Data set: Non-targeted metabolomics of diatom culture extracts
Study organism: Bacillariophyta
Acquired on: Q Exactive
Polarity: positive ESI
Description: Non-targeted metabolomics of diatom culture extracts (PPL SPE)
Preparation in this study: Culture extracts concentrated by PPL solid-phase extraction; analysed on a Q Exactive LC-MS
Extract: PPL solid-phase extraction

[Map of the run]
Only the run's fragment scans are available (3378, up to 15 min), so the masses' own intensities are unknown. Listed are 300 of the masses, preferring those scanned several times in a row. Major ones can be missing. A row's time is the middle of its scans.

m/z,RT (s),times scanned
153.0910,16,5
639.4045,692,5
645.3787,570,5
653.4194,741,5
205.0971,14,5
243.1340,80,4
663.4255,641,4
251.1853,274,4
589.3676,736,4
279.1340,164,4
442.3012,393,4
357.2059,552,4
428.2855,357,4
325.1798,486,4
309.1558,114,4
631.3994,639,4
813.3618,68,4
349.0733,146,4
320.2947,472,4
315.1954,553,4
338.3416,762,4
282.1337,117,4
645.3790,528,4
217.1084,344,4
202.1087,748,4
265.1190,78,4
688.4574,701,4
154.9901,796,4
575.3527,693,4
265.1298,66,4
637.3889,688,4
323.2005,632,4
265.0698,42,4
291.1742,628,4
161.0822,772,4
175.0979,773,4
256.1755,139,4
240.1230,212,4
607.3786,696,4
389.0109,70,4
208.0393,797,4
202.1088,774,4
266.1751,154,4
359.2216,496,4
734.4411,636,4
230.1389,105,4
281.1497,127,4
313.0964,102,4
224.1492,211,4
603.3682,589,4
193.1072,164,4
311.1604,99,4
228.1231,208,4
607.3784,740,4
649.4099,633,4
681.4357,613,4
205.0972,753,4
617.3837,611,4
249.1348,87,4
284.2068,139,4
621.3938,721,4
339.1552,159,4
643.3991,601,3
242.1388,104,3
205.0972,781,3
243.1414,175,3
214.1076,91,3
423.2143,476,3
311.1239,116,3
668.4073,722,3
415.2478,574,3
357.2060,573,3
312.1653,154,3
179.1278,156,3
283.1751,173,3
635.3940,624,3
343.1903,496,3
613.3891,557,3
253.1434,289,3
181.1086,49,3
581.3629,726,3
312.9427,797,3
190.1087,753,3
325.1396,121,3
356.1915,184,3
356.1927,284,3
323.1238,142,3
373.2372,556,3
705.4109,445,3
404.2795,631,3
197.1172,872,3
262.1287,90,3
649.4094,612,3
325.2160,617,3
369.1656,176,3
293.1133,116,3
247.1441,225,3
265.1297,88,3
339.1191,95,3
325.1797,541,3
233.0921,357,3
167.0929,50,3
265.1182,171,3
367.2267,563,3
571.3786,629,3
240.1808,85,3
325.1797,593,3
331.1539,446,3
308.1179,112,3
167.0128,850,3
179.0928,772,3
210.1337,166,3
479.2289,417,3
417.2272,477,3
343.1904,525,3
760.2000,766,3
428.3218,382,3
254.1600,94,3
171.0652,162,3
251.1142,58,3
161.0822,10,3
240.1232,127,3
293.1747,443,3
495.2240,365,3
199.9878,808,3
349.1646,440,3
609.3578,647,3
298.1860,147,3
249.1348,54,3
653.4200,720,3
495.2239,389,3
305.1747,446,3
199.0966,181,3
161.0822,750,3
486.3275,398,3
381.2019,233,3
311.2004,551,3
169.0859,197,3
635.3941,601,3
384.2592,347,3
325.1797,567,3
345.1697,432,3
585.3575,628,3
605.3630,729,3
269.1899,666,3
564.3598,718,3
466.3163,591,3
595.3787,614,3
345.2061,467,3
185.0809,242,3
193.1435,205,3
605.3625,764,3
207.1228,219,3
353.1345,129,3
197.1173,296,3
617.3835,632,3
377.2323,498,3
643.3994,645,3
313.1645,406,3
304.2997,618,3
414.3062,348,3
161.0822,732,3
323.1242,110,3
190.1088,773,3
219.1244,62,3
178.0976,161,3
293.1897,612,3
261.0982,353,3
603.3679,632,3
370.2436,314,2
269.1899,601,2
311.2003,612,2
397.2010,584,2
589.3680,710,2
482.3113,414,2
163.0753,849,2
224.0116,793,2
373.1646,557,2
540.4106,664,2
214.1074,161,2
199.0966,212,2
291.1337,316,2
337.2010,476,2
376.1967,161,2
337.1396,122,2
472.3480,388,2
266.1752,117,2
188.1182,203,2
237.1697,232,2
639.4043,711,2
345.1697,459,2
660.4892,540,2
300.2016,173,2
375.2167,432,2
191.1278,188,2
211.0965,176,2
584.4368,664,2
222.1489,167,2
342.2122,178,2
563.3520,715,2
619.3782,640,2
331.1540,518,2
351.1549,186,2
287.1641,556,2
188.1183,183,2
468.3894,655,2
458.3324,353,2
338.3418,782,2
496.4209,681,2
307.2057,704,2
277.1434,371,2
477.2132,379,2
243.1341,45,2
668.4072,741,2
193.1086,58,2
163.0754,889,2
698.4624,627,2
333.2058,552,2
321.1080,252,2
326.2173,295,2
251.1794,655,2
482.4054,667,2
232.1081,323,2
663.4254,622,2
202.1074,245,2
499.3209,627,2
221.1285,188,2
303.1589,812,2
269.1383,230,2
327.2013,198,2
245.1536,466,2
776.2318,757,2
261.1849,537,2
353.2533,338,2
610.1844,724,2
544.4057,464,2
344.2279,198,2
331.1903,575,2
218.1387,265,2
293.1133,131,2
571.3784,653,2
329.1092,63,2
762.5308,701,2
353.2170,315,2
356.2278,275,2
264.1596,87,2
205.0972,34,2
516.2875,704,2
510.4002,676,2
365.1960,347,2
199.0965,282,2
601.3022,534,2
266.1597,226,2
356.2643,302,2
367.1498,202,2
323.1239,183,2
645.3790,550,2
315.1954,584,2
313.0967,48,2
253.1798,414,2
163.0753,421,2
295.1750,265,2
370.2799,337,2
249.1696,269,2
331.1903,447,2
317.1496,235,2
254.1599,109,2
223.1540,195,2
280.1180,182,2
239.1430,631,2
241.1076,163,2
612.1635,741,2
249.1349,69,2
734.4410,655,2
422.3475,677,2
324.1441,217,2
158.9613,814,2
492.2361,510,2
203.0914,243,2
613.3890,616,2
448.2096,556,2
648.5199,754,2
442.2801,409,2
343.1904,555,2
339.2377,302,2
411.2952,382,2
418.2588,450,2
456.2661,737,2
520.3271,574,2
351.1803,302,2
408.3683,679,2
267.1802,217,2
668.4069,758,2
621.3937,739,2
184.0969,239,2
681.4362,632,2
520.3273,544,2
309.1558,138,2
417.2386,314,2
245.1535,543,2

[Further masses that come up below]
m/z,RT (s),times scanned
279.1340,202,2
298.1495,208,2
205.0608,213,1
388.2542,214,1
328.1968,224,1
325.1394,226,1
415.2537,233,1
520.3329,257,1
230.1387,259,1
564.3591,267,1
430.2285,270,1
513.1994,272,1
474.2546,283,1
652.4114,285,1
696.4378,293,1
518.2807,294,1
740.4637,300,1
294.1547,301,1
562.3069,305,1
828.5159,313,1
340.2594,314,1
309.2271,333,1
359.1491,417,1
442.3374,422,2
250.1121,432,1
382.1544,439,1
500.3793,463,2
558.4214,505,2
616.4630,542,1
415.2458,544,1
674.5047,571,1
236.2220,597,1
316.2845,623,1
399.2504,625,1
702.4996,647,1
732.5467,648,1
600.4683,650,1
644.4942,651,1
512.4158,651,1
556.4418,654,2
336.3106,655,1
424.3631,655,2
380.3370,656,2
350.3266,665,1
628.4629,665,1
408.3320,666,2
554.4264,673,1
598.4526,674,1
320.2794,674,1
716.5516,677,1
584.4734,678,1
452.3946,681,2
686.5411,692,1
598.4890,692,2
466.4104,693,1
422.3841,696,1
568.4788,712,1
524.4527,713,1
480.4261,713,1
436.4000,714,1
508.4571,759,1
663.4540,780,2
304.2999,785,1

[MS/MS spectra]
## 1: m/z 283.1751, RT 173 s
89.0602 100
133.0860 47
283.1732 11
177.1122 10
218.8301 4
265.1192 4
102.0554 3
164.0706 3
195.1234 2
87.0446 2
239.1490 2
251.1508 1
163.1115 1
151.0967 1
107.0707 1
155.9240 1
[M+H]+, C12H26O7, C(COCCOCCOCCOCCO)OCCO, Hexaethylene glycol [level 2]. (Organic oxygen compounds / Organooxygen compounds).
Annotated peaks:
- 87.0446 C4H7O2+
- 89.0602 C4H9O2+ (piece *CCOCCO)
- 151.0967 C6H15O4+ (piece *OCCOCCOCCO)
- 177.1122 C8H17O4+ (piece *CCOCCOCCOCCO)
- 195.1234 C8H19O5+ (piece *OCCOCCOCCOCCO)
- 239.1490 C10H23O6+ loss of C2H4O
- 283.1732 precursor

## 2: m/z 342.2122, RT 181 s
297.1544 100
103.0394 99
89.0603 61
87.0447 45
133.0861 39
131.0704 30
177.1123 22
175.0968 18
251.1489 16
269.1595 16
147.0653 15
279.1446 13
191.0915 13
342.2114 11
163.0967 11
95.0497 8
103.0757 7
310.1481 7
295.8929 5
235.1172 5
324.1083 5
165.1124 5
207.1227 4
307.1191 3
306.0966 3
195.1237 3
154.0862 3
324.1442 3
[M+NH4]+ of C14H28O8; a weak lead is CCOC(=O)COCCOCCOCCOCCOCCO or something close to it. Confidence 0.51.
Candidates for C14H28O8 [M+NH4]+, with the chance of each:
- 42% CCOC(=O)COCCOCCOCCOCCOCCO
- 58% other
Annotated peaks:
- 87.0447 C4H7O2+
- 89.0603 C4H9O2+
- 95.0497 C6H7O+
- 103.0394 C4H7O3+
- 103.0757 C5H11O2+
- 131.0704 C6H11O3+
- 147.0653 C6H11O4+
- 163.0967 C7H15O4+ loss of C7H17NO4
- 165.1124 C7H17O4+ loss of C7H15NO4
- 175.0968 C8H15O4+
- 177.1123 C8H17O4+ loss of C6H15NO4
- 251.1489 C11H23O6+ loss of C3H9NO2
- 269.1595 C11H25O7+ loss of C3H7NO
- 279.1446 C12H23O7+
- 297.1544 C12H25O8+ loss of C2H7N
- 342.2114 precursor

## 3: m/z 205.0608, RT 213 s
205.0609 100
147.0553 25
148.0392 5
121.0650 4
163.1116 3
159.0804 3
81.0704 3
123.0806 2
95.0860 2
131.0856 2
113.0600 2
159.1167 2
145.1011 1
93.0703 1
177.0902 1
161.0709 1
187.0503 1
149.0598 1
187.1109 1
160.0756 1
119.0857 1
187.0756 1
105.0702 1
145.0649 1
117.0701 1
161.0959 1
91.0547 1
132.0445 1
Likely O=C(O)Cn1cnc2ccccc2c1=O or a close isomer (C10H8N2O3, [M+H]+). Confidence 0.71. Likely class: Diazanaphthalenes.
Candidates for C10H8N2O3 [M+H]+, with the chance of each:
- 16% O=C(O)Cn1cnc2ccccc2c1=O
- 84% other
Annotated peaks:
- 93.0703 C7H9+ loss of C3N2O3
- 121.0650 C8H9O+ loss of C2N2O2
- 147.0553 C8H7N2O+ loss of C2H2O2
- 148.0392 C8H6NO2+ loss of C2H3NO
- 161.0709 C9H9N2O+ loss of CO2
- 187.0503 C10H7N2O2+ loss of H2O
- 205.0609 precursor

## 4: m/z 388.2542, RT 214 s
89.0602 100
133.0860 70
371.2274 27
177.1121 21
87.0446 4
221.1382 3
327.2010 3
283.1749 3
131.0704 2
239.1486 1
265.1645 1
[M+NH4]+ of C16H34O9: Octaethylene glycol, OCCOCCOCCOCCOCCOCCOCCOCCO. Confidence 0.91. Likely class: Organooxygen compounds.
Candidates for C16H34O9 [M+NH4]+, with the chance of each:
- 91% Octaethylene glycol, OCCOCCOCCOCCOCCOCCOCCOCCO
- 9% other
Annotated peaks:
- 87.0446 C4H7O2+
- 89.0602 C4H9O2+ (piece *CCOCCO)
- 177.1121 C8H17O4+ (piece *CCOCCOCCOCCO)
- 371.2274 C16H35O9+ loss of NH3

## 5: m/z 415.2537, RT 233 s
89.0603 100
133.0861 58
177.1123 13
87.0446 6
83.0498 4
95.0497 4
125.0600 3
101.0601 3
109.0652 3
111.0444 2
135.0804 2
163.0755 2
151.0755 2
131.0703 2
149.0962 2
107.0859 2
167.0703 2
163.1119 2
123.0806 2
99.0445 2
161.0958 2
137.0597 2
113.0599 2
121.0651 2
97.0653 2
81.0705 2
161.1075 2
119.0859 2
[M+H]+ of C18H38O10, probably Nonaethylene glycol, OCCOCCOCCOCCOCCOCCOCCOCCOCCO. Confidence 0.89. Likely class: Organooxygen compounds.
Candidates for C18H38O10 [M+H]+, with the chance of each:
- 89% Nonaethylene glycol, OCCOCCOCCOCCOCCOCCOCCOCCOCCO
- 11% other
Annotated peaks:
- 83.0498 C5H7O+
- 87.0446 C4H7O2+
- 89.0603 C4H9O2+ (piece *CCOCCO)
- 177.1123 C8H17O4+ (piece *CCOCCOCCOCCO)

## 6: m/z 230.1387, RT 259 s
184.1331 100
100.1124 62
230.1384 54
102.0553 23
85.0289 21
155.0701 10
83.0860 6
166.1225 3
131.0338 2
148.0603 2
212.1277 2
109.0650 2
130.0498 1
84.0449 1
Tentatively 2-(cyclohexylamino)pentanedioic acid, O=C(O)CCC(NC1CCCCC1)C(=O)O (C11H19NO4, [M+H]+). Confidence 0.61.
Candidates for C11H19NO4 [M+H]+, with the chance of each:
- 61% 2-(cyclohexylamino)pentanedioic acid, O=C(O)CCC(NC1CCCCC1)C(=O)O
- 39% other
Annotated peaks:
- 83.0860 C6H11+ loss of C5H9NO4
- 85.0289 C4H5O2+ loss of C7H15NO2
- 100.1124 C6H14N+ loss of C5H6O4
- 102.0553 C4H8NO2+ loss of C7H12O2
- 155.0701 C8H11O3+ loss of C3H9NO
- 184.1331 C10H18NO2+ loss of CH2O2
- 230.1384 precursor

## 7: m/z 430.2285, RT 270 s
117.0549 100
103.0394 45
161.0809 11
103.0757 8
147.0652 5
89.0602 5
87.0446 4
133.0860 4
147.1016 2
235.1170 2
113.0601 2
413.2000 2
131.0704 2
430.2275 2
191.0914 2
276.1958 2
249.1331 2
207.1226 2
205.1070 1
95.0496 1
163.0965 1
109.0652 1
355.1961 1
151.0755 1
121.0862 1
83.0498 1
[M+NH4]+ of C17H32O11, probably COC(=O)COCCOCCOCCOCCOCCOCCOCC(=O)O. Confidence 0.74. Likely class: Carboxylic acids and derivatives.
Candidates for C17H32O11 [M+NH4]+, with the chance of each:
- 74% COC(=O)COCCOCCOCCOCCOCCOCCOCC(=O)O
- 26% other
Annotated peaks:
- 87.0446 C4H7O2+
- 89.0602 C4H9O2+
- 103.0394 C4H7O3+
- 103.0757 C5H11O2+
- 117.0549 C5H9O3+ (piece *CCOCC(=O)OC)
- 147.0652 C6H11O4+
- 161.0809 C7H13O4+ (piece *CCOCCOCC(=O)OC)
- 430.2275 precursor

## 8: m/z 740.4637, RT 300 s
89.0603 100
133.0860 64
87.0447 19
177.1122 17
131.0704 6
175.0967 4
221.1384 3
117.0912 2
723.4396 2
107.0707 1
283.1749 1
[M+NH4]+ of C32H66O17, probably HO-PEG16-OH, OCCOCCOCCOCCOCCOCCOCCOCCOCCOCCOCCOCCOCCOCCOCCOCCO. Confidence 0.84. Likely class: Organooxygen compounds.
Candidates for C32H66O17 [M+NH4]+, with the chance of each:
- 84% HO-PEG16-OH, OCCOCCOCCOCCOCCOCCOCCOCCOCCOCCOCCOCCOCCOCCOCCOCCO
- 16% other
Annotated peaks:
- 87.0447 C4H7O2+
- 89.0603 C4H9O2+ (piece *CCOCCO)
- 131.0704 C6H11O3+
- 177.1122 C8H17O4+ (piece *CCOCCOCCOCCO)

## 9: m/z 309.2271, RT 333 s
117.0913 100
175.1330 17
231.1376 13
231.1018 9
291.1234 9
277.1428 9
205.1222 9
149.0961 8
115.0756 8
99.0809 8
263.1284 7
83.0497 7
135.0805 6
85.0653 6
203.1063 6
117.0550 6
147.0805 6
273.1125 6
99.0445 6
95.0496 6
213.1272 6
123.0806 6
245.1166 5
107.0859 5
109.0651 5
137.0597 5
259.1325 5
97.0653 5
[M+H]+ of C15H32O6; a weak lead is PPG (5), CC(O)COC(C)COC(C)COC(C)COC(C)CO or something close to it. Confidence 0.52.
Annotated peaks:
- 83.0497 C5H7O+
- 85.0653 C5H9O+
- 95.0496 C6H7O+
- 97.0653 C6H9O+
- 99.0445 C5H7O2+
- 99.0809 C6H11O+
- 107.0859 C8H11+
- 109.0651 C7H9O+
- 115.0756 C6H11O2+
- 117.0550 C5H9O3+
- 117.0913 C6H13O2+ loss of C9H20O4
- 137.0597 C8H9O2+
- 147.0805 C10H11O+
- 175.1330 C9H19O3+ loss of C6H14O3

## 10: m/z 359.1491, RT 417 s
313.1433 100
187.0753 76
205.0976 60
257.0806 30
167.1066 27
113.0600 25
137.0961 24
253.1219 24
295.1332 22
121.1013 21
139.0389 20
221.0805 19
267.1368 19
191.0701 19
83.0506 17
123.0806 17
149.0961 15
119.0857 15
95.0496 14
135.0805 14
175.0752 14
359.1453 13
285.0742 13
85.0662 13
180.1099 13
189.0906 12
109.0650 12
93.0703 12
Tentatively Triptonide, CC(C)C12OC1C1OC13C1(C)CCC4=C(COC4=O)C1CC1OC13C2=O (C20H22O6, [M+H]+). Confidence 0.66.
Candidates, with the chance of each:
- 66% Triptonide, CC(C)C12OC1C1OC13C1(C)CCC4=C(COC4=O)C1CC1OC13C2=O as [M+H]+
- 14% Ailanthone, C=C1C(O)C2(O)OCC34C(CC5C(C)=CC(=O)C(O)C5(C)C23)OC(=O)CC14 as [M+H-H2O]+
- 20% other
Annotated peaks:
- 93.0703 C7H9+
- 95.0496 C6H7O+
- 109.0650 C7H9O+
- 113.0600 C6H9O2+
- 119.0857 C9H11+
- 137.0961 C9H13O+
- 139.0389 C7H7O3+
- 167.1066 C10H15O2+ loss of C10H8O4
- 175.0752 C11H11O2+ loss of C9H12O4
- 187.0753 C12H11O2+ loss of C8H12O4
- 189.0906 C12H13O2+ loss of C8H10O4
- 191.0701 C11H11O3+ loss of C9H12O3
- 221.0805 C12H13O4+ loss of C8H10O2
- 253.1219 C17H17O2+ loss of C3H6O4
- 257.0806 C15H13O4+ loss of C5H10O2
- 295.1332 C19H19O3+ loss of CH2O2 + H2O
- 313.1433 C19H21O4+ loss of CH2O2
- 359.1453 precursor

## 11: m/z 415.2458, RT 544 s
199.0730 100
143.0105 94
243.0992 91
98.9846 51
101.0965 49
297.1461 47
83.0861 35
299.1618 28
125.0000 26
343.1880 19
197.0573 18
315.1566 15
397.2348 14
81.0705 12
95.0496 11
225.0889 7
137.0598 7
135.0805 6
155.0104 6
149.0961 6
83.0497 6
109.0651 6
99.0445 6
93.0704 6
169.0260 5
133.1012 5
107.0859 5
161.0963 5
C18H39O8P, [M+H]+: P(=O)(OCCOCCCC)(OCCOCCCC)OCCOCCC(C)O or an isomer (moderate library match).
Annotated peaks:
- 81.0705 C6H9+
- 83.0861 C6H11+
- 98.9846 H4O4P+
- 101.0965 C6H13O+
- 125.0000 C2H6O4P+
- 143.0105 C2H8O5P+
- 155.0104 C3H8O5P+
- 169.0260 C4H10O5P+
- 197.0573 C6H14O5P+
- 199.0730 C6H16O5P+
- 225.0889 C8H18O5P+ loss of C10H22O3
- 243.0992 C8H20O6P+ loss of C10H20O2
- 297.1461 C12H26O6P+ loss of C6H14O2
- 299.1618 C12H28O6P+ loss of C6H12O2
- 315.1566 C12H28O7P+ loss of C6H12O
- 343.1880 C14H32O7P+ loss of C4H8O
- 397.2348 C18H38O7P+ loss of H2O

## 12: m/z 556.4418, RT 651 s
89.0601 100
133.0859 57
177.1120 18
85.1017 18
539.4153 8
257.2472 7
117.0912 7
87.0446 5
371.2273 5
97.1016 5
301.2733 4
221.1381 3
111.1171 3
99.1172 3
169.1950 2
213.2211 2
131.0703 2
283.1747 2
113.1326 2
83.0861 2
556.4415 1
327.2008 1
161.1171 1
[M+NH4]+ of C28H58O9; a weak lead is Octaethylene glycol monododecyl ether, CCCCCCCCCCCCOCCOCCOCCOCCOCCOCCOCCOCCO or something close to it. Confidence 0.58. Likely class: Organooxygen compounds.
Annotated peaks:
- 85.1017 C6H13+
- 87.0446 C4H7O2+
- 89.0601 C4H9O2+
- 97.1016 C7H13+
- 117.0912 C6H13O2+
- 177.1120 C8H17O4+
- 257.2472 C16H33O2+
- 301.2733 C18H37O3+
- 371.2273 C16H35O9+ loss of C12H27N
- 539.4153 C28H59O9+ loss of NH3
- 556.4415 precursor

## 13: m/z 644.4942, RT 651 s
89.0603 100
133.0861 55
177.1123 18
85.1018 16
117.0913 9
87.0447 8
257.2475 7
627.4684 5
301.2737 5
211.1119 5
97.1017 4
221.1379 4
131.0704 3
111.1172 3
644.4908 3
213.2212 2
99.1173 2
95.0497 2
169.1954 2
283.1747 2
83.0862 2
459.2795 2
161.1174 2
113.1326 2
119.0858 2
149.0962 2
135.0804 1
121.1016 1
[M+NH4]+ of C32H66O11; a weak lead is CCCCCCCCCCCCOCCOCCOCCOCCOCCOCCOCCOCCOCCOCCO or something close to it. Confidence 0.67. Likely class: Organooxygen compounds.
Annotated peaks:
- 85.1018 C6H13+
- 87.0447 C4H7O2+
- 89.0603 C4H9O2+
- 97.1017 C7H13+
- 117.0913 C6H13O2+
- 177.1123 C8H17O4+
- 211.1119 C15H15O+
- 257.2475 C16H33O2+
- 301.2737 C18H37O3+
- 627.4684 C32H67O11+ loss of NH3
- 644.4908 precursor

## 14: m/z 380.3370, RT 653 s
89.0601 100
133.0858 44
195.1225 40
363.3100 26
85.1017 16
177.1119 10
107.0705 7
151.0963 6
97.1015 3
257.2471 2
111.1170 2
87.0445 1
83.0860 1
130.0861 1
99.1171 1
Likely 3,6,9,12-Tetraoxatetracosan-1-ol, CCCCCCCCCCCCOCCOCCOCCOCCO or a close isomer (C20H42O5, [M+NH4]+). Confidence 0.83. Likely class: Organooxygen compounds.
Annotated peaks:
- 85.1017 C6H13+
- 107.0705 C4H11O3+
- 151.0963 C6H15O4+
- 195.1225 C8H19O5+ loss of C12H27N
- 363.3100 C20H43O5+ loss of NH3

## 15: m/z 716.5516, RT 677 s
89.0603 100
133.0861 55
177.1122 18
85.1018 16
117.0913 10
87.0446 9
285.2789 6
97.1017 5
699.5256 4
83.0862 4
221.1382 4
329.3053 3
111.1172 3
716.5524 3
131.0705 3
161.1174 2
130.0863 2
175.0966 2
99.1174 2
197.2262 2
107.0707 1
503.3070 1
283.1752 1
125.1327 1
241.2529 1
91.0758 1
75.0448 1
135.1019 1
[M+NH4]+ of C36H74O12; a weak lead is CCCCCCCCCCCCCCOCCOCCOCCOCCOCCOCCOCCOCCOCCOCCOCCO or something close to it. Confidence 0.69. Likely class: Organooxygen compounds.
Annotated peaks:
- 85.1018 C6H13+
- 87.0446 C4H7O2+
- 89.0603 C4H9O2+
- 97.1017 C7H13+
- 117.0913 C6H13O2+
- 177.1122 C8H17O4+
- 285.2789 C18H37O2+
- 716.5524 precursor

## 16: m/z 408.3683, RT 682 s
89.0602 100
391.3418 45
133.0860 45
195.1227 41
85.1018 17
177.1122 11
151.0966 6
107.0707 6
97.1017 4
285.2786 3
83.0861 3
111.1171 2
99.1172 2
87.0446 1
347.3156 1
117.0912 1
[M+NH4]+ of C22H46O5; a weak lead is 2-[2-[2-(2-tetradecoxyethoxy)ethoxy]ethoxy]ethanol, CCCCCCCCCCCCCCOCCOCCOCCOCCO or something close to it. Confidence 0.69. Likely class: Organooxygen compounds.
Annotated peaks:
- 85.1018 C6H13+
- 107.0707 C4H11O3+
- 151.0966 C6H15O4+
- 195.1227 C8H19O5+
- 391.3418 C22H47O5+ loss of NH3

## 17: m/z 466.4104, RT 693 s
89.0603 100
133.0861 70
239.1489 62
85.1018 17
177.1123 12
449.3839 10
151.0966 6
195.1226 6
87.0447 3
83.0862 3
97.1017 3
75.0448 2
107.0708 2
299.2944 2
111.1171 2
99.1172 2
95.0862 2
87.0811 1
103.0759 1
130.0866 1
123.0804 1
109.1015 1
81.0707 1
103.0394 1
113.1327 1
[M+NH4]+ of C25H52O6; a weak lead is CCCCCCCCCCCCCCCOCCOCCOCCOCCOCCO or something close to it. Confidence 0.53. Likely class: Organooxygen compounds.
Annotated peaks:
- 85.1018 C6H13+
- 151.0966 C6H15O4+
- 195.1226 C8H19O5+
- 239.1489 C10H23O6+
- 449.3839 C25H53O6+ loss of NH3

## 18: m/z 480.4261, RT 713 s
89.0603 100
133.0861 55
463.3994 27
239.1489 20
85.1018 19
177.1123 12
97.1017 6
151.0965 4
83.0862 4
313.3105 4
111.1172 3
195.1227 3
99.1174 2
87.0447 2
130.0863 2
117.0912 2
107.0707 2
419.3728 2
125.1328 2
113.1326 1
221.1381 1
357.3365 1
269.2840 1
[M+NH4]+ of C26H54O6; a weak lead is 2-[2-[2-[2-(2-hexadecoxyethoxy)ethoxy]ethoxy]ethoxy]ethanol, CCCCCCCCCCCCCCCCOCCOCCOCCOCCOCCO or something close to it. Confidence 0.69. Likely class: Organooxygen compounds.
Annotated peaks:
- 83.0862 C6H11+
- 85.1018 C6H13+
- 97.1017 C7H13+
- 151.0965 C6H15O4+
- 239.1489 C10H23O6+
- 463.3994 C26H55O6+ loss of NH3

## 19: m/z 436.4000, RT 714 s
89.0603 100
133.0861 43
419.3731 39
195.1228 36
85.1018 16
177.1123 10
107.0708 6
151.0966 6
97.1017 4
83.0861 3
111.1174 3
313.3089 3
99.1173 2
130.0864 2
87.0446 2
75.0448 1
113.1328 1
Likely 2-[2-[2-(2-hexadecoxyethoxy)ethoxy]ethoxy]ethanol, CCCCCCCCCCCCCCCCOCCOCCOCCOCCO or a close isomer (C24H50O5, [M+NH4]+). Confidence 0.73. Likely class: Organooxygen compounds.
Annotated peaks:
- 85.1018 C6H13+
- 97.1017 C7H13+
- 107.0708 C4H11O3+
- 151.0966 C6H15O4+
- 195.1228 C8H19O5+
- 419.3731 C24H51O5+ loss of NH3

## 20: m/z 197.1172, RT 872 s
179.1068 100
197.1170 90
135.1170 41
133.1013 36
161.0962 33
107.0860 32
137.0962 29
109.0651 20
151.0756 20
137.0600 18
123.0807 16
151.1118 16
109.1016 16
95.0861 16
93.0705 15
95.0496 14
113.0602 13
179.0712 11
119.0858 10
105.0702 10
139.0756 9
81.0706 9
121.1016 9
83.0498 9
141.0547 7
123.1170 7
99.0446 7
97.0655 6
Likely Loliolide, CC1(C)CC(O)CC2(C)OC(=O)C=C12 or a close isomer (C11H16O3, [M+H]+). Confidence 0.78. Likely class: Benzofurans.
Candidates for C11H16O3 [M+H]+, with the chance of each:
- 41% Loliolide, CC1(C)CC(O)CC2(C)OC(=O)C=C12
- 59% other
Annotated peaks:
- 81.0706 C6H9+ loss of C5H8O3
- 83.0498 C5H7O+ loss of C6H10O2
- 93.0705 C7H9+ loss of C4H8O3
- 95.0496 C6H7O+ loss of C5H10O2
- 95.0861 C7H11+ loss of C4H6O3
- 97.0655 C6H9O+ loss of C5H8O2
- 99.0446 C5H7O2+ loss of C6H10O
- 105.0702 C8H9+ loss of C3H8O3
- 107.0860 C8H11+ loss of C3H6O3
- 109.0651 C7H9O+ loss of C4H8O2
- 109.1016 C8H13+ loss of C3H4O3
- 113.0602 C6H9O2+ loss of C5H8O
- 119.0858 C9H11+ loss of C2H6O3
- 123.1170 C9H15+ loss of C2H2O3
- 135.1170 C10H15+ loss of CH2O3
- 137.0600 C8H9O2+ loss of C3H8O
- 137.0962 C9H13O+ loss of C2H4O2
- 139.0756 C8H11O2+ loss of C3H6O
- 141.0547 C7H9O3+ loss of C4H8
- 151.0756 C9H11O2+ loss of C2H6O
- 151.1118 C10H15O+ loss of CH2O2
- 161.0962 C11H13O+ loss of 2 H2O
- 179.1068 C11H15O2+ loss of H2O
- 197.1170 precursor

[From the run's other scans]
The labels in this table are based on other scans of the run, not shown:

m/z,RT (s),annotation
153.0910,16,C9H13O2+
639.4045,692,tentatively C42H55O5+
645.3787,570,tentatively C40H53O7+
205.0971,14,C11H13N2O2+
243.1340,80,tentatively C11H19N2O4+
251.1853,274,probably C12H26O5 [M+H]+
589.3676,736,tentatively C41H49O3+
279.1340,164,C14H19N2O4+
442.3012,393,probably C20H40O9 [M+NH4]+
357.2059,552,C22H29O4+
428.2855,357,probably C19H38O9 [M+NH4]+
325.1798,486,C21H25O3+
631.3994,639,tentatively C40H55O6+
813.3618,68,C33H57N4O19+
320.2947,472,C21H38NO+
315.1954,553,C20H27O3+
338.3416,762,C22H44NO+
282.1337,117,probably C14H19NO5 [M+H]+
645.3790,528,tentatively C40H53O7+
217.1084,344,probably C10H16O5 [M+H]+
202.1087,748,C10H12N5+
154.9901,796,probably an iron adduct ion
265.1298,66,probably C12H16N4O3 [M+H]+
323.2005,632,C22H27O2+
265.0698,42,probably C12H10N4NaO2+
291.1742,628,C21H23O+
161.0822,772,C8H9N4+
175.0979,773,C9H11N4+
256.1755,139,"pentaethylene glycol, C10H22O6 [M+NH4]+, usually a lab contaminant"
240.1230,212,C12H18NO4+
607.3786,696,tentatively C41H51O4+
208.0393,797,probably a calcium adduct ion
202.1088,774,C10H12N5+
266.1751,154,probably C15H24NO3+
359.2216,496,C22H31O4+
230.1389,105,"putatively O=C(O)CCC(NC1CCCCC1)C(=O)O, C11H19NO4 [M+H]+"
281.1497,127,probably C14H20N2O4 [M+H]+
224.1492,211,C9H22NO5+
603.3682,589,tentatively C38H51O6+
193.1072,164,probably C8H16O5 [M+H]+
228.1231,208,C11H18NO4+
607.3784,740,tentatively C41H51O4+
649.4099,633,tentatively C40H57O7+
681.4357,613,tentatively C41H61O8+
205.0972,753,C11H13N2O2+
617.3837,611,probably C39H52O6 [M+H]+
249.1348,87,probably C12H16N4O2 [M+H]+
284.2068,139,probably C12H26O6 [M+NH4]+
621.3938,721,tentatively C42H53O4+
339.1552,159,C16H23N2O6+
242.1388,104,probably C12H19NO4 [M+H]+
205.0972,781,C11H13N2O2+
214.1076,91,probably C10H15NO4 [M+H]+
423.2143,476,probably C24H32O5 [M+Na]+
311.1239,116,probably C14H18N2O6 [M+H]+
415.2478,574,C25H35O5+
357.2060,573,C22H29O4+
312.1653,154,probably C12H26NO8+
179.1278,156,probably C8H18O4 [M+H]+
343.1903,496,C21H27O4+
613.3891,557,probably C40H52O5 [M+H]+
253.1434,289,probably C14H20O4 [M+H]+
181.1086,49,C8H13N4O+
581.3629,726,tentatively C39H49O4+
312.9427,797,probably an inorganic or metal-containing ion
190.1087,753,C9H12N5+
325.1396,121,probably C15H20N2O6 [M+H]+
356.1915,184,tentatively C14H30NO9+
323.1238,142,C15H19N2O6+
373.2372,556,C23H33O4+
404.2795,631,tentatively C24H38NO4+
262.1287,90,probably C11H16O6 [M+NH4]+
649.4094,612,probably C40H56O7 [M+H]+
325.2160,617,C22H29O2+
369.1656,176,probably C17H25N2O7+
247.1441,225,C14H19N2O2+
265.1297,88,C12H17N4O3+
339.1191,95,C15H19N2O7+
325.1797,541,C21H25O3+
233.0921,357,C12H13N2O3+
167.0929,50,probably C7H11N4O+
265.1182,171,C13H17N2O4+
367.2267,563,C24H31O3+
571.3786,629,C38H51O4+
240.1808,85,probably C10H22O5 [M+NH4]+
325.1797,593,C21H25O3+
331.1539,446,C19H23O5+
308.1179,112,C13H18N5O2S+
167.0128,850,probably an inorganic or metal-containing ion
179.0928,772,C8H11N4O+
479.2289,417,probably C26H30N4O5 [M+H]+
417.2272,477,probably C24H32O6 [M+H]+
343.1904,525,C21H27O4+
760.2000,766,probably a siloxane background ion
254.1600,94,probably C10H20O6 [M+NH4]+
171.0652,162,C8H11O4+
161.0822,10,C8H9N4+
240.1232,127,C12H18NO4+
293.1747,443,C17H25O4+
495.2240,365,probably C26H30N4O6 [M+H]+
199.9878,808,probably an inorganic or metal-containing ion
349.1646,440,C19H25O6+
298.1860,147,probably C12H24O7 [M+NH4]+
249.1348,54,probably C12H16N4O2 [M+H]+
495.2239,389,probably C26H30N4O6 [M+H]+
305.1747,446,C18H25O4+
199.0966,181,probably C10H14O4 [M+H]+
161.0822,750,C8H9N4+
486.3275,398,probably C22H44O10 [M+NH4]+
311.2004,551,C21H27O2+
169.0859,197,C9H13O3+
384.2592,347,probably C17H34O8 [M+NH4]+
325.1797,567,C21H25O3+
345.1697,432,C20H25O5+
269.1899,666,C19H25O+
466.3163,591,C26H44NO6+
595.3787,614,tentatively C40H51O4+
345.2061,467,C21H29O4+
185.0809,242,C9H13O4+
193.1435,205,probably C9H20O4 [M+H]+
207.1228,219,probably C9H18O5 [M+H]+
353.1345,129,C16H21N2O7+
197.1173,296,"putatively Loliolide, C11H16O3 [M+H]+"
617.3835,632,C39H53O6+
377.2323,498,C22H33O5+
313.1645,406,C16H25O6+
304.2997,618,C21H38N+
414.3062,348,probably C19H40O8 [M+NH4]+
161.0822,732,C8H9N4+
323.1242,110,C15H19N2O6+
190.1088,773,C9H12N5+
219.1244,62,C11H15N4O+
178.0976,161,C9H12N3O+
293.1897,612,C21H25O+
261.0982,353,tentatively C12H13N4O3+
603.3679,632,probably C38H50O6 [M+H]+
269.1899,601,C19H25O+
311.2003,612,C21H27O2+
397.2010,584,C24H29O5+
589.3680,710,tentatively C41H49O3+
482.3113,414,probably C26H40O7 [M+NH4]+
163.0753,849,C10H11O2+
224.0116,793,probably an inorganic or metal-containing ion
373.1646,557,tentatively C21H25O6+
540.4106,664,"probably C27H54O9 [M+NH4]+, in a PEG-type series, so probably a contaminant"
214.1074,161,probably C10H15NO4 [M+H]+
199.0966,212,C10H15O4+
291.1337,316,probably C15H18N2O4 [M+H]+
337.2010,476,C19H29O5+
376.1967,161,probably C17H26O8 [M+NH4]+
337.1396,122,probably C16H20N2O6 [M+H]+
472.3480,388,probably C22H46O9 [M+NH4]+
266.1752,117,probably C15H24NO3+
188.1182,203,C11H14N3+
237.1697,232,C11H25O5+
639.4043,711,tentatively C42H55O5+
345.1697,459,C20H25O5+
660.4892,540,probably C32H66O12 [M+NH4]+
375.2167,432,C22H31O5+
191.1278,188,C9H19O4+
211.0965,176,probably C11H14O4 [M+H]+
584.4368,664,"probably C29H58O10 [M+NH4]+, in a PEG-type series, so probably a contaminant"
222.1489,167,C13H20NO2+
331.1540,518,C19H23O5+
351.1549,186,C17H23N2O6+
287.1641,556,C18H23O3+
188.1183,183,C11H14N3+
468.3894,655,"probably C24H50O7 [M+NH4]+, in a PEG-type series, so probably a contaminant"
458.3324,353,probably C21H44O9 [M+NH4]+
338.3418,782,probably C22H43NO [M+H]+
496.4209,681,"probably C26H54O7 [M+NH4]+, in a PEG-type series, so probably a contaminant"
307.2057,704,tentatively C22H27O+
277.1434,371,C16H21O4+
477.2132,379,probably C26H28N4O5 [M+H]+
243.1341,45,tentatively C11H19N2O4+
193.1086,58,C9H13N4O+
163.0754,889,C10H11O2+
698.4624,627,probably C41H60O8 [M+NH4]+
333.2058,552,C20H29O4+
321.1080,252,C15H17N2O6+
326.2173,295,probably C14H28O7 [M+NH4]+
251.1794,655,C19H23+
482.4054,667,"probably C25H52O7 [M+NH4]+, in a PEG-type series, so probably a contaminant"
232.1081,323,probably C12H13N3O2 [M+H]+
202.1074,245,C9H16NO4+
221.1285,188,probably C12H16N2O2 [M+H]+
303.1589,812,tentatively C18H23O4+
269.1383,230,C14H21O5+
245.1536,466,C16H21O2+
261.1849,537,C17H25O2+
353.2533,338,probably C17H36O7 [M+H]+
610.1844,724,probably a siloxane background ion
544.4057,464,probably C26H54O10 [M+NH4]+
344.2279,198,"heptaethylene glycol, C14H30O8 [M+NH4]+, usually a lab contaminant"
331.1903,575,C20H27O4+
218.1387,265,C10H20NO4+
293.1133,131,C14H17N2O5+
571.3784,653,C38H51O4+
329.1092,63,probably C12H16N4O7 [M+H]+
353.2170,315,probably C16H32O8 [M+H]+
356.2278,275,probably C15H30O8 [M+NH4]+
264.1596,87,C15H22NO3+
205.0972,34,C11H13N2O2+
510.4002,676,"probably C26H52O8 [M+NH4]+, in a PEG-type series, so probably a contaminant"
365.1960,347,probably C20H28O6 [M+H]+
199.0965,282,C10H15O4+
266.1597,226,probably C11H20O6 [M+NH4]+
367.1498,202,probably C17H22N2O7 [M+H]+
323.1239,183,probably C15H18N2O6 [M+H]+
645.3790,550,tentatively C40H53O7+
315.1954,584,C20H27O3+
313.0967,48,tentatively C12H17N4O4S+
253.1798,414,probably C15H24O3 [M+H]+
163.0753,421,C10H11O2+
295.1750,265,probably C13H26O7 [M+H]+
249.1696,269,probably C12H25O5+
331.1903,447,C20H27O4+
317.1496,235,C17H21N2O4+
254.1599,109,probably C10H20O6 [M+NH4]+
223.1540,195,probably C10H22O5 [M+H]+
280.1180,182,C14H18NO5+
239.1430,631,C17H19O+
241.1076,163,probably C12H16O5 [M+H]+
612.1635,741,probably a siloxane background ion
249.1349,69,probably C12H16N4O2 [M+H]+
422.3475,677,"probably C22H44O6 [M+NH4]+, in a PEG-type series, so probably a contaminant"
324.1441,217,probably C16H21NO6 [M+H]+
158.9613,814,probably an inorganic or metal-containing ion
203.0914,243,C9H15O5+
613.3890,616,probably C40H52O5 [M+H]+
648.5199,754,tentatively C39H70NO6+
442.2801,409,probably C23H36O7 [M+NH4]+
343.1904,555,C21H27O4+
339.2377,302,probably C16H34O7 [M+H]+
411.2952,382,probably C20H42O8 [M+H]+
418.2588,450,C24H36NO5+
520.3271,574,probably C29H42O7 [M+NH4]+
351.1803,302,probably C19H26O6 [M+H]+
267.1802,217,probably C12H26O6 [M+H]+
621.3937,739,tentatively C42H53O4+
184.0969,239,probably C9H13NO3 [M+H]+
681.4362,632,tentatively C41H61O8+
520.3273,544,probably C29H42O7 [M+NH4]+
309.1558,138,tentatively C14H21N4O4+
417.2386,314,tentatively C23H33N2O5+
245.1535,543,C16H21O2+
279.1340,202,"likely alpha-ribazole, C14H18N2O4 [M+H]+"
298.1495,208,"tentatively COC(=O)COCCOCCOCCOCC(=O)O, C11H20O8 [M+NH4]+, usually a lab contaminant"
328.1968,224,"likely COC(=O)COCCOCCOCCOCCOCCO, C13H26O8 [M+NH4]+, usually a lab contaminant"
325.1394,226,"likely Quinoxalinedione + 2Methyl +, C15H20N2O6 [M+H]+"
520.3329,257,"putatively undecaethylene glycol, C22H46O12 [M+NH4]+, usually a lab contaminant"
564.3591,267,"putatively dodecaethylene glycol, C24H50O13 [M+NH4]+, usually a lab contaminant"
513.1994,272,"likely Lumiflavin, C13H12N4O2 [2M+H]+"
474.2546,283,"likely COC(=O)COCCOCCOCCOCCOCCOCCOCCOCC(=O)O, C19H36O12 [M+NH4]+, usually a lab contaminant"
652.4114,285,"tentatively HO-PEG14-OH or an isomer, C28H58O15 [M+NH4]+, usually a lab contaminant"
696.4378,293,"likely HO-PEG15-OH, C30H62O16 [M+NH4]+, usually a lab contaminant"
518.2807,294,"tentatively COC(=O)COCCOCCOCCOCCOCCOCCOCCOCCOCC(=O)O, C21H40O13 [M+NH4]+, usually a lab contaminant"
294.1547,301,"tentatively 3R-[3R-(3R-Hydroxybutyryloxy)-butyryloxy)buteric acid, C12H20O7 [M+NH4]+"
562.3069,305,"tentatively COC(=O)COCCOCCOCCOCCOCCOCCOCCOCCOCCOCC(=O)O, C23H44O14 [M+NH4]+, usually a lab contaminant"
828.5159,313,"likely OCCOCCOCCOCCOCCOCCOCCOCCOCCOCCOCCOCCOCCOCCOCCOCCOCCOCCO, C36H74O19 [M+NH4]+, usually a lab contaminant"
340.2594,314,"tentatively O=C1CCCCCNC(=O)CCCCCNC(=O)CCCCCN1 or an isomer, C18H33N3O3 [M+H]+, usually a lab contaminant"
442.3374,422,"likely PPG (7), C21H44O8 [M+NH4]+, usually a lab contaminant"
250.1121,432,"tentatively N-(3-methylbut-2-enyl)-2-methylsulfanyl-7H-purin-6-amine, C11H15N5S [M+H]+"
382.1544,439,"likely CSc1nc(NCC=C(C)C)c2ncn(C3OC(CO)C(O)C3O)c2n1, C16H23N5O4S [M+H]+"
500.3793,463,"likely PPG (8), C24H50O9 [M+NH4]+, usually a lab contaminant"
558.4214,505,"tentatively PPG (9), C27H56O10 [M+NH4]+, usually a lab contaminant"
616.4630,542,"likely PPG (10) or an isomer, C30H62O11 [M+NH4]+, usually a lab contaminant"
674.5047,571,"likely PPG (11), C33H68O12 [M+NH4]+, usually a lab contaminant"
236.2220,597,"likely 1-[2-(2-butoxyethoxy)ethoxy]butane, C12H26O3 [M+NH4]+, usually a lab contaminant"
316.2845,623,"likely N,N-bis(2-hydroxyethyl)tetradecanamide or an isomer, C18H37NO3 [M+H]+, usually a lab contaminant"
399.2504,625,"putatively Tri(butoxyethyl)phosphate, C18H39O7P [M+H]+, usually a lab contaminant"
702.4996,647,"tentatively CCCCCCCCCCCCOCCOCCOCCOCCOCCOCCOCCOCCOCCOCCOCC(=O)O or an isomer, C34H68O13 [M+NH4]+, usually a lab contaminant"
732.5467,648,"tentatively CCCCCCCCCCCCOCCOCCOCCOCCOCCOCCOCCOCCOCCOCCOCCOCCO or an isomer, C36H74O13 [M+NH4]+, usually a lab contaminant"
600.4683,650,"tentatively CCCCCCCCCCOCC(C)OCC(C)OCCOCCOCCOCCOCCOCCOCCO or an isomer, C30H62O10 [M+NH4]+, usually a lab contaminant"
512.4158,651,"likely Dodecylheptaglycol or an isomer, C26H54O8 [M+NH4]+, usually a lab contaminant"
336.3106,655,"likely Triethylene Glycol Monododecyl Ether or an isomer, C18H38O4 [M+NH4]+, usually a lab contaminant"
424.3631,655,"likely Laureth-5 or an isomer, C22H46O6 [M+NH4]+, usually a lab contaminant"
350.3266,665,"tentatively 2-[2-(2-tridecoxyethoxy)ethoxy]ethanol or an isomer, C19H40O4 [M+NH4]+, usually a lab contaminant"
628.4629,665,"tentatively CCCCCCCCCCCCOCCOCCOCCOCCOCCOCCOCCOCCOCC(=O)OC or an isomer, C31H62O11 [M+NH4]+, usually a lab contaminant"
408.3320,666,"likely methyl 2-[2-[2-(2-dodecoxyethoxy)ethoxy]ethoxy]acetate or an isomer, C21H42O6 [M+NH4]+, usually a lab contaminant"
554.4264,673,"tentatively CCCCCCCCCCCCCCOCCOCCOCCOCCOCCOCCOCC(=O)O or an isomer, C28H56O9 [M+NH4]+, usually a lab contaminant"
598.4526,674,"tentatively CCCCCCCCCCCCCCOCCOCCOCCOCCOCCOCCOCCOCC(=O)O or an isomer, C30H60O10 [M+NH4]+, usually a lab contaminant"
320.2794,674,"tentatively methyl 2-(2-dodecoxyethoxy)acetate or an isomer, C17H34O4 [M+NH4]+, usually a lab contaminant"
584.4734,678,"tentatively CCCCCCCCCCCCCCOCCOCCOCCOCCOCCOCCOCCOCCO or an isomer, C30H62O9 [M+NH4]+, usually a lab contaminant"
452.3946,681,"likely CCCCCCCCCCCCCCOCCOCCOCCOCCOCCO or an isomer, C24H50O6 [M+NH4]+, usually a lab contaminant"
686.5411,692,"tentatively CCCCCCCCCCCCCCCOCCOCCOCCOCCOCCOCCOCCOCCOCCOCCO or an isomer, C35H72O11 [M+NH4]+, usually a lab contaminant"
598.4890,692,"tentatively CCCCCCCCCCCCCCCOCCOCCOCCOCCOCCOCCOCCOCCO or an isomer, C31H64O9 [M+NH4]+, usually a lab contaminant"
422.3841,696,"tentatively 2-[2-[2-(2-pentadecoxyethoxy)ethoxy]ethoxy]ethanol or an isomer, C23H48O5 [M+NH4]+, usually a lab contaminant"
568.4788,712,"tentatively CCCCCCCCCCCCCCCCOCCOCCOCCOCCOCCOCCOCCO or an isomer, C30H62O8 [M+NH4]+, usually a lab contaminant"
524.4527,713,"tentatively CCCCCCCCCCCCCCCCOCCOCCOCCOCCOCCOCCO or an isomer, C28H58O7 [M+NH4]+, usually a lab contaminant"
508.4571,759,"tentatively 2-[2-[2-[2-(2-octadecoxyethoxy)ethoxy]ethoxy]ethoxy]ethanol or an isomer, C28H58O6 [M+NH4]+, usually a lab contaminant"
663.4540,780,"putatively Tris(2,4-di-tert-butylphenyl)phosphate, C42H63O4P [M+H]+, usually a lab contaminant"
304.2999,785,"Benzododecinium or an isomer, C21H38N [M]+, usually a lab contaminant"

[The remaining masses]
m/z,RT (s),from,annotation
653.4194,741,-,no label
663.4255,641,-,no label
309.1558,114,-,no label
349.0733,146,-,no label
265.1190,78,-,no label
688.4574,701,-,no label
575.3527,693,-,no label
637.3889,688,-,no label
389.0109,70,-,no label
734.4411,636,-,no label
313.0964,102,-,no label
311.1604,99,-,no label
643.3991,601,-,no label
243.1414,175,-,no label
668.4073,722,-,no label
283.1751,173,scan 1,"putatively Hexaethylene glycol, C12H26O7 [M+H]+, usually a lab contaminant"
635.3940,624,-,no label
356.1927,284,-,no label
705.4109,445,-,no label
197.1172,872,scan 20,"likely Loliolide or an isomer, C11H16O3 [M+H]+"
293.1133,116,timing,probably [M+H-H2O]+ of the molecule that gives 311.1239 (C14H18N2O6)
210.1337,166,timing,probably [M+NH4]+ of the molecule that gives 193.1072 (C8H16O5)
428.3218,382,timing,probably [M+NH4]+ of the molecule that gives 411.2952 (C20H42O8)
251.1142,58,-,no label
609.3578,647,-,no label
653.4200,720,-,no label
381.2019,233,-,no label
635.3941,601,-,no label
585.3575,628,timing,probably [M+H-H2O]+ of the molecule that gives 603.3679 (C38H50O6)
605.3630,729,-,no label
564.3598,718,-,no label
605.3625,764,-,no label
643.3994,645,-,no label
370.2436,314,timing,probably [M+NH4]+ of the molecule that gives 353.2170 (C16H32O8)
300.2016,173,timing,"probably [M+NH4]+ of the molecule that gives 283.1751 (putatively Hexaethylene glycol), usually a lab contaminant"
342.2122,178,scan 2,"tentatively CCOC(=O)COCCOCCOCCOCCOCCO or an isomer, C14H28O8 [M+NH4]+, usually a lab contaminant"
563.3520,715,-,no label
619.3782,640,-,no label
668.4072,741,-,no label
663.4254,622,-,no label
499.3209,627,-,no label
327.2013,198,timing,"probably [M+H]+ of the molecule that gives 344.2279 (heptaethylene glycol), usually a lab contaminant"
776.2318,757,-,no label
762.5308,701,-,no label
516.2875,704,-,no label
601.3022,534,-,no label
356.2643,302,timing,probably [M+NH4]+ of the molecule that gives 339.2377 (C16H34O7)
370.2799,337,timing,probably [M+NH4]+ of the molecule that gives 353.2533 (C17H36O7)
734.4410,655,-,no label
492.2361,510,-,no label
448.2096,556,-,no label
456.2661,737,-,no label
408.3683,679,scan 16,"tentatively 2-[2-[2-(2-tetradecoxyethoxy)ethoxy]ethoxy]ethanol or an isomer, C22H46O5 [M+NH4]+, usually a lab contaminant"
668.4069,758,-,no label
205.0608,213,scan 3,"likely O=C(O)Cn1cnc2ccccc2c1=O or an isomer, C10H8N2O3 [M+H]+"
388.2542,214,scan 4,"Octaethylene glycol, C16H34O9 [M+NH4]+, usually a lab contaminant"
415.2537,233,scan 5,"likely Nonaethylene glycol, C18H38O10 [M+H]+, usually a lab contaminant"
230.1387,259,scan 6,"tentatively 2-(cyclohexylamino)pentanedioic acid, C11H19NO4 [M+H]+"
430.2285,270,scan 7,"likely COC(=O)COCCOCCOCCOCCOCCOCCOCC(=O)O, C17H32O11 [M+NH4]+, usually a lab contaminant"
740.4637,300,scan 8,"likely HO-PEG16-OH, C32H66O17 [M+NH4]+, usually a lab contaminant"
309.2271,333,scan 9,"tentatively PPG (5) or an isomer, C15H32O6 [M+H]+, usually a lab contaminant"
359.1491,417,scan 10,"tentatively Triptonide, C20H22O6 [M+H]+"
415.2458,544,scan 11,"tentatively CCCCOCCOP(=O)(OCCOCCCC)OCCOCCC(C)O or an isomer, C18H39O8P [M+H]+, usually a lab contaminant"
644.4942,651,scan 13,"tentatively CCCCCCCCCCCCOCCOCCOCCOCCOCCOCCOCCOCCOCCOCCO or an isomer, C32H66O11 [M+NH4]+, usually a lab contaminant"
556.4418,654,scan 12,"tentatively Octaethylene glycol monododecyl ether or an isomer, C28H58O9 [M+NH4]+, usually a lab contaminant"
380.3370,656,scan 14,"likely 3,6,9,12-Tetraoxatetracosan-1-ol or an isomer, C20H42O5 [M+NH4]+, usually a lab contaminant"
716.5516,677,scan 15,"tentatively CCCCCCCCCCCCCCOCCOCCOCCOCCOCCOCCOCCOCCOCCOCCOCCO or an isomer, C36H74O12 [M+NH4]+, usually a lab contaminant"
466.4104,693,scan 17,"tentatively CCCCCCCCCCCCCCCOCCOCCOCCOCCOCCO or an isomer, C25H52O6 [M+NH4]+, usually a lab contaminant"
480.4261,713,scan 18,"tentatively 2-[2-[2-[2-(2-hexadecoxyethoxy)ethoxy]ethoxy]ethoxy]ethanol or an isomer, C26H54O6 [M+NH4]+, usually a lab contaminant"
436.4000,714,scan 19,"likely 2-[2-[2-(2-hexadecoxyethoxy)ethoxy]ethoxy]ethanol or an isomer, C24H50O5 [M+NH4]+, usually a lab contaminant"

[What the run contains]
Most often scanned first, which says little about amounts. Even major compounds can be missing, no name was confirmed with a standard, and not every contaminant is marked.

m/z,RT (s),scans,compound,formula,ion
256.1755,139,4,"pentaethylene glycol, usually a lab contaminant",C10H22O6,[M+NH4]+
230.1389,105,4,putatively O=C(O)CCC(NC1CCCCC1)C(=O)O,C11H19NO4,[M+H]+
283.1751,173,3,"putatively Hexaethylene glycol, usually a lab contaminant",C12H26O7,[M+H]+
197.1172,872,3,likely Loliolide or an isomer,C11H16O3,[M+H]+
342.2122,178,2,"tentatively CCOC(=O)COCCOCCOCCOCCOCCO or an isomer, usually a lab contaminant",C14H28O8,[M+NH4]+
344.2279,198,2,"heptaethylene glycol, usually a lab contaminant",C14H30O8,[M+NH4]+
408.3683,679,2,"tentatively 2-[2-[2-(2-tetradecoxyethoxy)ethoxy]ethoxy]ethanol or an isomer, usually a lab contaminant",C22H46O5,[M+NH4]+
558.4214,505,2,"tentatively PPG (9), usually a lab contaminant",C27H56O10,[M+NH4]+
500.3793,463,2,"likely PPG (8), usually a lab contaminant",C24H50O9,[M+NH4]+
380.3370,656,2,"likely 3,6,9,12-Tetraoxatetracosan-1-ol or an isomer, usually a lab contaminant",C20H42O5,[M+NH4]+
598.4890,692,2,"tentatively CCCCCCCCCCCCCCCOCCOCCOCCOCCOCCOCCOCCOCCO or an isomer, usually a lab contaminant",C31H64O9,[M+NH4]+
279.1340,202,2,likely alpha-ribazole,C14H18N2O4,[M+H]+
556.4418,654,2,"tentatively Octaethylene glycol monododecyl ether or an isomer, usually a lab contaminant",C28H58O9,[M+NH4]+
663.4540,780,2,"putatively Tris(2,4-di-tert-butylphenyl)phosphate, usually a lab contaminant",C42H63O4P,[M+H]+
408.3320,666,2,"likely methyl 2-[2-[2-(2-dodecoxyethoxy)ethoxy]ethoxy]acetate or an isomer, usually a lab contaminant",C21H42O6,[M+NH4]+
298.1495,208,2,"tentatively COC(=O)COCCOCCOCCOCC(=O)O, usually a lab contaminant",C11H20O8,[M+NH4]+
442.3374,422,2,"likely PPG (7), usually a lab contaminant",C21H44O8,[M+NH4]+
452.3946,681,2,"likely CCCCCCCCCCCCCCOCCOCCOCCOCCOCCO or an isomer, usually a lab contaminant",C24H50O6,[M+NH4]+
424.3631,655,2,"likely Laureth-5 or an isomer, usually a lab contaminant",C22H46O6,[M+NH4]+
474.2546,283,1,"likely COC(=O)COCCOCCOCCOCCOCCOCCOCCOCC(=O)O, usually a lab contaminant",C19H36O12,[M+NH4]+
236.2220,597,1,"likely 1-[2-(2-butoxyethoxy)ethoxy]butane, usually a lab contaminant",C12H26O3,[M+NH4]+
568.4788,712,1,"tentatively CCCCCCCCCCCCCCCCOCCOCCOCCOCCOCCOCCOCCO or an isomer, usually a lab contaminant",C30H62O8,[M+NH4]+
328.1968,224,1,"likely COC(=O)COCCOCCOCCOCCOCCO, usually a lab contaminant",C13H26O8,[M+NH4]+
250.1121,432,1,tentatively N-(3-methylbut-2-enyl)-2-methylsulfanyl-7H-purin-6-amine,C11H15N5S,[M+H]+
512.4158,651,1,"likely Dodecylheptaglycol or an isomer, usually a lab contaminant",C26H54O8,[M+NH4]+
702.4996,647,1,"tentatively CCCCCCCCCCCCOCCOCCOCCOCCOCCOCCOCCOCCOCCOCCOCC(=O)O or an isomer, usually a lab contaminant",C34H68O13,[M+NH4]+
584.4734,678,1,"tentatively CCCCCCCCCCCCCCOCCOCCOCCOCCOCCOCCOCCOCCO or an isomer, usually a lab contaminant",C30H62O9,[M+NH4]+
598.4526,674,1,"tentatively CCCCCCCCCCCCCCOCCOCCOCCOCCOCCOCCOCCOCC(=O)O or an isomer, usually a lab contaminant",C30H60O10,[M+NH4]+
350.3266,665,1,"tentatively 2-[2-(2-tridecoxyethoxy)ethoxy]ethanol or an isomer, usually a lab contaminant",C19H40O4,[M+NH4]+
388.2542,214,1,"Octaethylene glycol, usually a lab contaminant",C16H34O9,[M+NH4]+
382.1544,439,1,likely CSc1nc(NCC=C(C)C)c2ncn(C3OC(CO)C(O)C3O)c2n1,C16H23N5O4S,[M+H]+
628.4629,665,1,"tentatively CCCCCCCCCCCCOCCOCCOCCOCCOCCOCCOCCOCCOCC(=O)OC or an isomer, usually a lab contaminant",C31H62O11,[M+NH4]+
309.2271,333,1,"tentatively PPG (5) or an isomer, usually a lab contaminant",C15H32O6,[M+H]+
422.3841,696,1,"tentatively 2-[2-[2-(2-pentadecoxyethoxy)ethoxy]ethoxy]ethanol or an isomer, usually a lab contaminant",C23H48O5,[M+NH4]+
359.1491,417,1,tentatively Triptonide,C20H22O6,[M+H]+
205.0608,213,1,likely O=C(O)Cn1cnc2ccccc2c1=O or an isomer,C10H8N2O3,[M+H]+
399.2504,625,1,"putatively Tri(butoxyethyl)phosphate, usually a lab contaminant",C18H39O7P,[M+H]+
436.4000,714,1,"likely 2-[2-[2-(2-hexadecoxyethoxy)ethoxy]ethoxy]ethanol or an isomer, usually a lab contaminant",C24H50O5,[M+NH4]+
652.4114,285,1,"tentatively HO-PEG14-OH or an isomer, usually a lab contaminant",C28H58O15,[M+NH4]+
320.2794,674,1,"tentatively methyl 2-(2-dodecoxyethoxy)acetate or an isomer, usually a lab contaminant",C17H34O4,[M+NH4]+
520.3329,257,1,"putatively undecaethylene glycol, usually a lab contaminant",C22H46O12,[M+NH4]+
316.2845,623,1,"likely N,N-bis(2-hydroxyethyl)tetradecanamide or an isomer, usually a lab contaminant",C18H37NO3,[M+H]+
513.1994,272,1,likely Lumiflavin,C13H12N4O2,[2M+H]+
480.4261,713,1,"tentatively 2-[2-[2-[2-(2-hexadecoxyethoxy)ethoxy]ethoxy]ethoxy]ethanol or an isomer, usually a lab contaminant",C26H54O6,[M+NH4]+
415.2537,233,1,"likely Nonaethylene glycol, usually a lab contaminant",C18H38O10,[M+H]+
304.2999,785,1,"Benzododecinium or an isomer, usually a lab contaminant",C21H38N,[M]+
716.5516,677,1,"tentatively CCCCCCCCCCCCCCOCCOCCOCCOCCOCCOCCOCCOCCOCCOCCOCCO or an isomer, usually a lab contaminant",C36H74O12,[M+NH4]+
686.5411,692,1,"tentatively CCCCCCCCCCCCCCCOCCOCCOCCOCCOCCOCCOCCOCCOCCOCCO or an isomer, usually a lab contaminant",C35H72O11,[M+NH4]+
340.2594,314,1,"tentatively O=C1CCCCCNC(=O)CCCCCNC(=O)CCCCCN1 or an isomer, usually a lab contaminant",C18H33N3O3,[M+H]+
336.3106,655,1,"likely Triethylene Glycol Monododecyl Ether or an isomer, usually a lab contaminant",C18H38O4,[M+NH4]+
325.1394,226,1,likely Quinoxalinedione + 2Methyl +,C15H20N2O6,[M+H]+
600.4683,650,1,"tentatively CCCCCCCCCCOCC(C)OCC(C)OCCOCCOCCOCCOCCOCCOCCO or an isomer, usually a lab contaminant",C30H62O10,[M+NH4]+
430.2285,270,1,"likely COC(=O)COCCOCCOCCOCCOCCOCCOCC(=O)O, usually a lab contaminant",C17H32O11,[M+NH4]+
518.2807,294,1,"tentatively COC(=O)COCCOCCOCCOCCOCCOCCOCCOCCOCC(=O)O, usually a lab contaminant",C21H40O13,[M+NH4]+
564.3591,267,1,"putatively dodecaethylene glycol, usually a lab contaminant",C24H50O13,[M+NH4]+
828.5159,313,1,"likely OCCOCCOCCOCCOCCOCCOCCOCCOCCOCCOCCOCCOCCOCCOCCOCCOCCOCCO, usually a lab contaminant",C36H74O19,[M+NH4]+
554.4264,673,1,"tentatively CCCCCCCCCCCCCCOCCOCCOCCOCCOCCOCCOCC(=O)O or an isomer, usually a lab contaminant",C28H56O9,[M+NH4]+
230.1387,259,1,tentatively 2-(cyclohexylamino)pentanedioic acid,C11H19NO4,[M+H]+
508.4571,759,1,"tentatively 2-[2-[2-[2-(2-octadecoxyethoxy)ethoxy]ethoxy]ethoxy]ethanol or an isomer, usually a lab contaminant",C28H58O6,[M+NH4]+
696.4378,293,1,"likely HO-PEG15-OH, usually a lab contaminant",C30H62O16,[M+NH4]+
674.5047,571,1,"likely PPG (11), usually a lab contaminant",C33H68O12,[M+NH4]+
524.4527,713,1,"tentatively CCCCCCCCCCCCCCCCOCCOCCOCCOCCOCCOCCO or an isomer, usually a lab contaminant",C28H58O7,[M+NH4]+
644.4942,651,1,"tentatively CCCCCCCCCCCCOCCOCCOCCOCCOCCOCCOCCOCCOCCOCCO or an isomer, usually a lab contaminant",C32H66O11,[M+NH4]+
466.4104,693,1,"tentatively CCCCCCCCCCCCCCCOCCOCCOCCOCCOCCO or an isomer, usually a lab contaminant",C25H52O6,[M+NH4]+
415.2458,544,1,"tentatively CCCCOCCOP(=O)(OCCOCCCC)OCCOCCC(C)O or an isomer, usually a lab contaminant",C18H39O8P,[M+H]+
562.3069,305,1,"tentatively COC(=O)COCCOCCOCCOCCOCCOCCOCCOCCOCCOCC(=O)O, usually a lab contaminant",C23H44O14,[M+NH4]+
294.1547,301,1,tentatively 3R-[3R-(3R-Hydroxybutyryloxy)-butyryloxy)buteric acid,C12H20O7,[M+NH4]+
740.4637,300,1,"likely HO-PEG16-OH, usually a lab contaminant",C32H66O17,[M+NH4]+
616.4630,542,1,"likely PPG (10) or an isomer, usually a lab contaminant",C30H62O11,[M+NH4]+
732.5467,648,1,"tentatively CCCCCCCCCCCCOCCOCCOCCOCCOCCOCCOCCOCCOCCOCCOCCOCCO or an isomer, usually a lab contaminant",C36H74O13,[M+NH4]+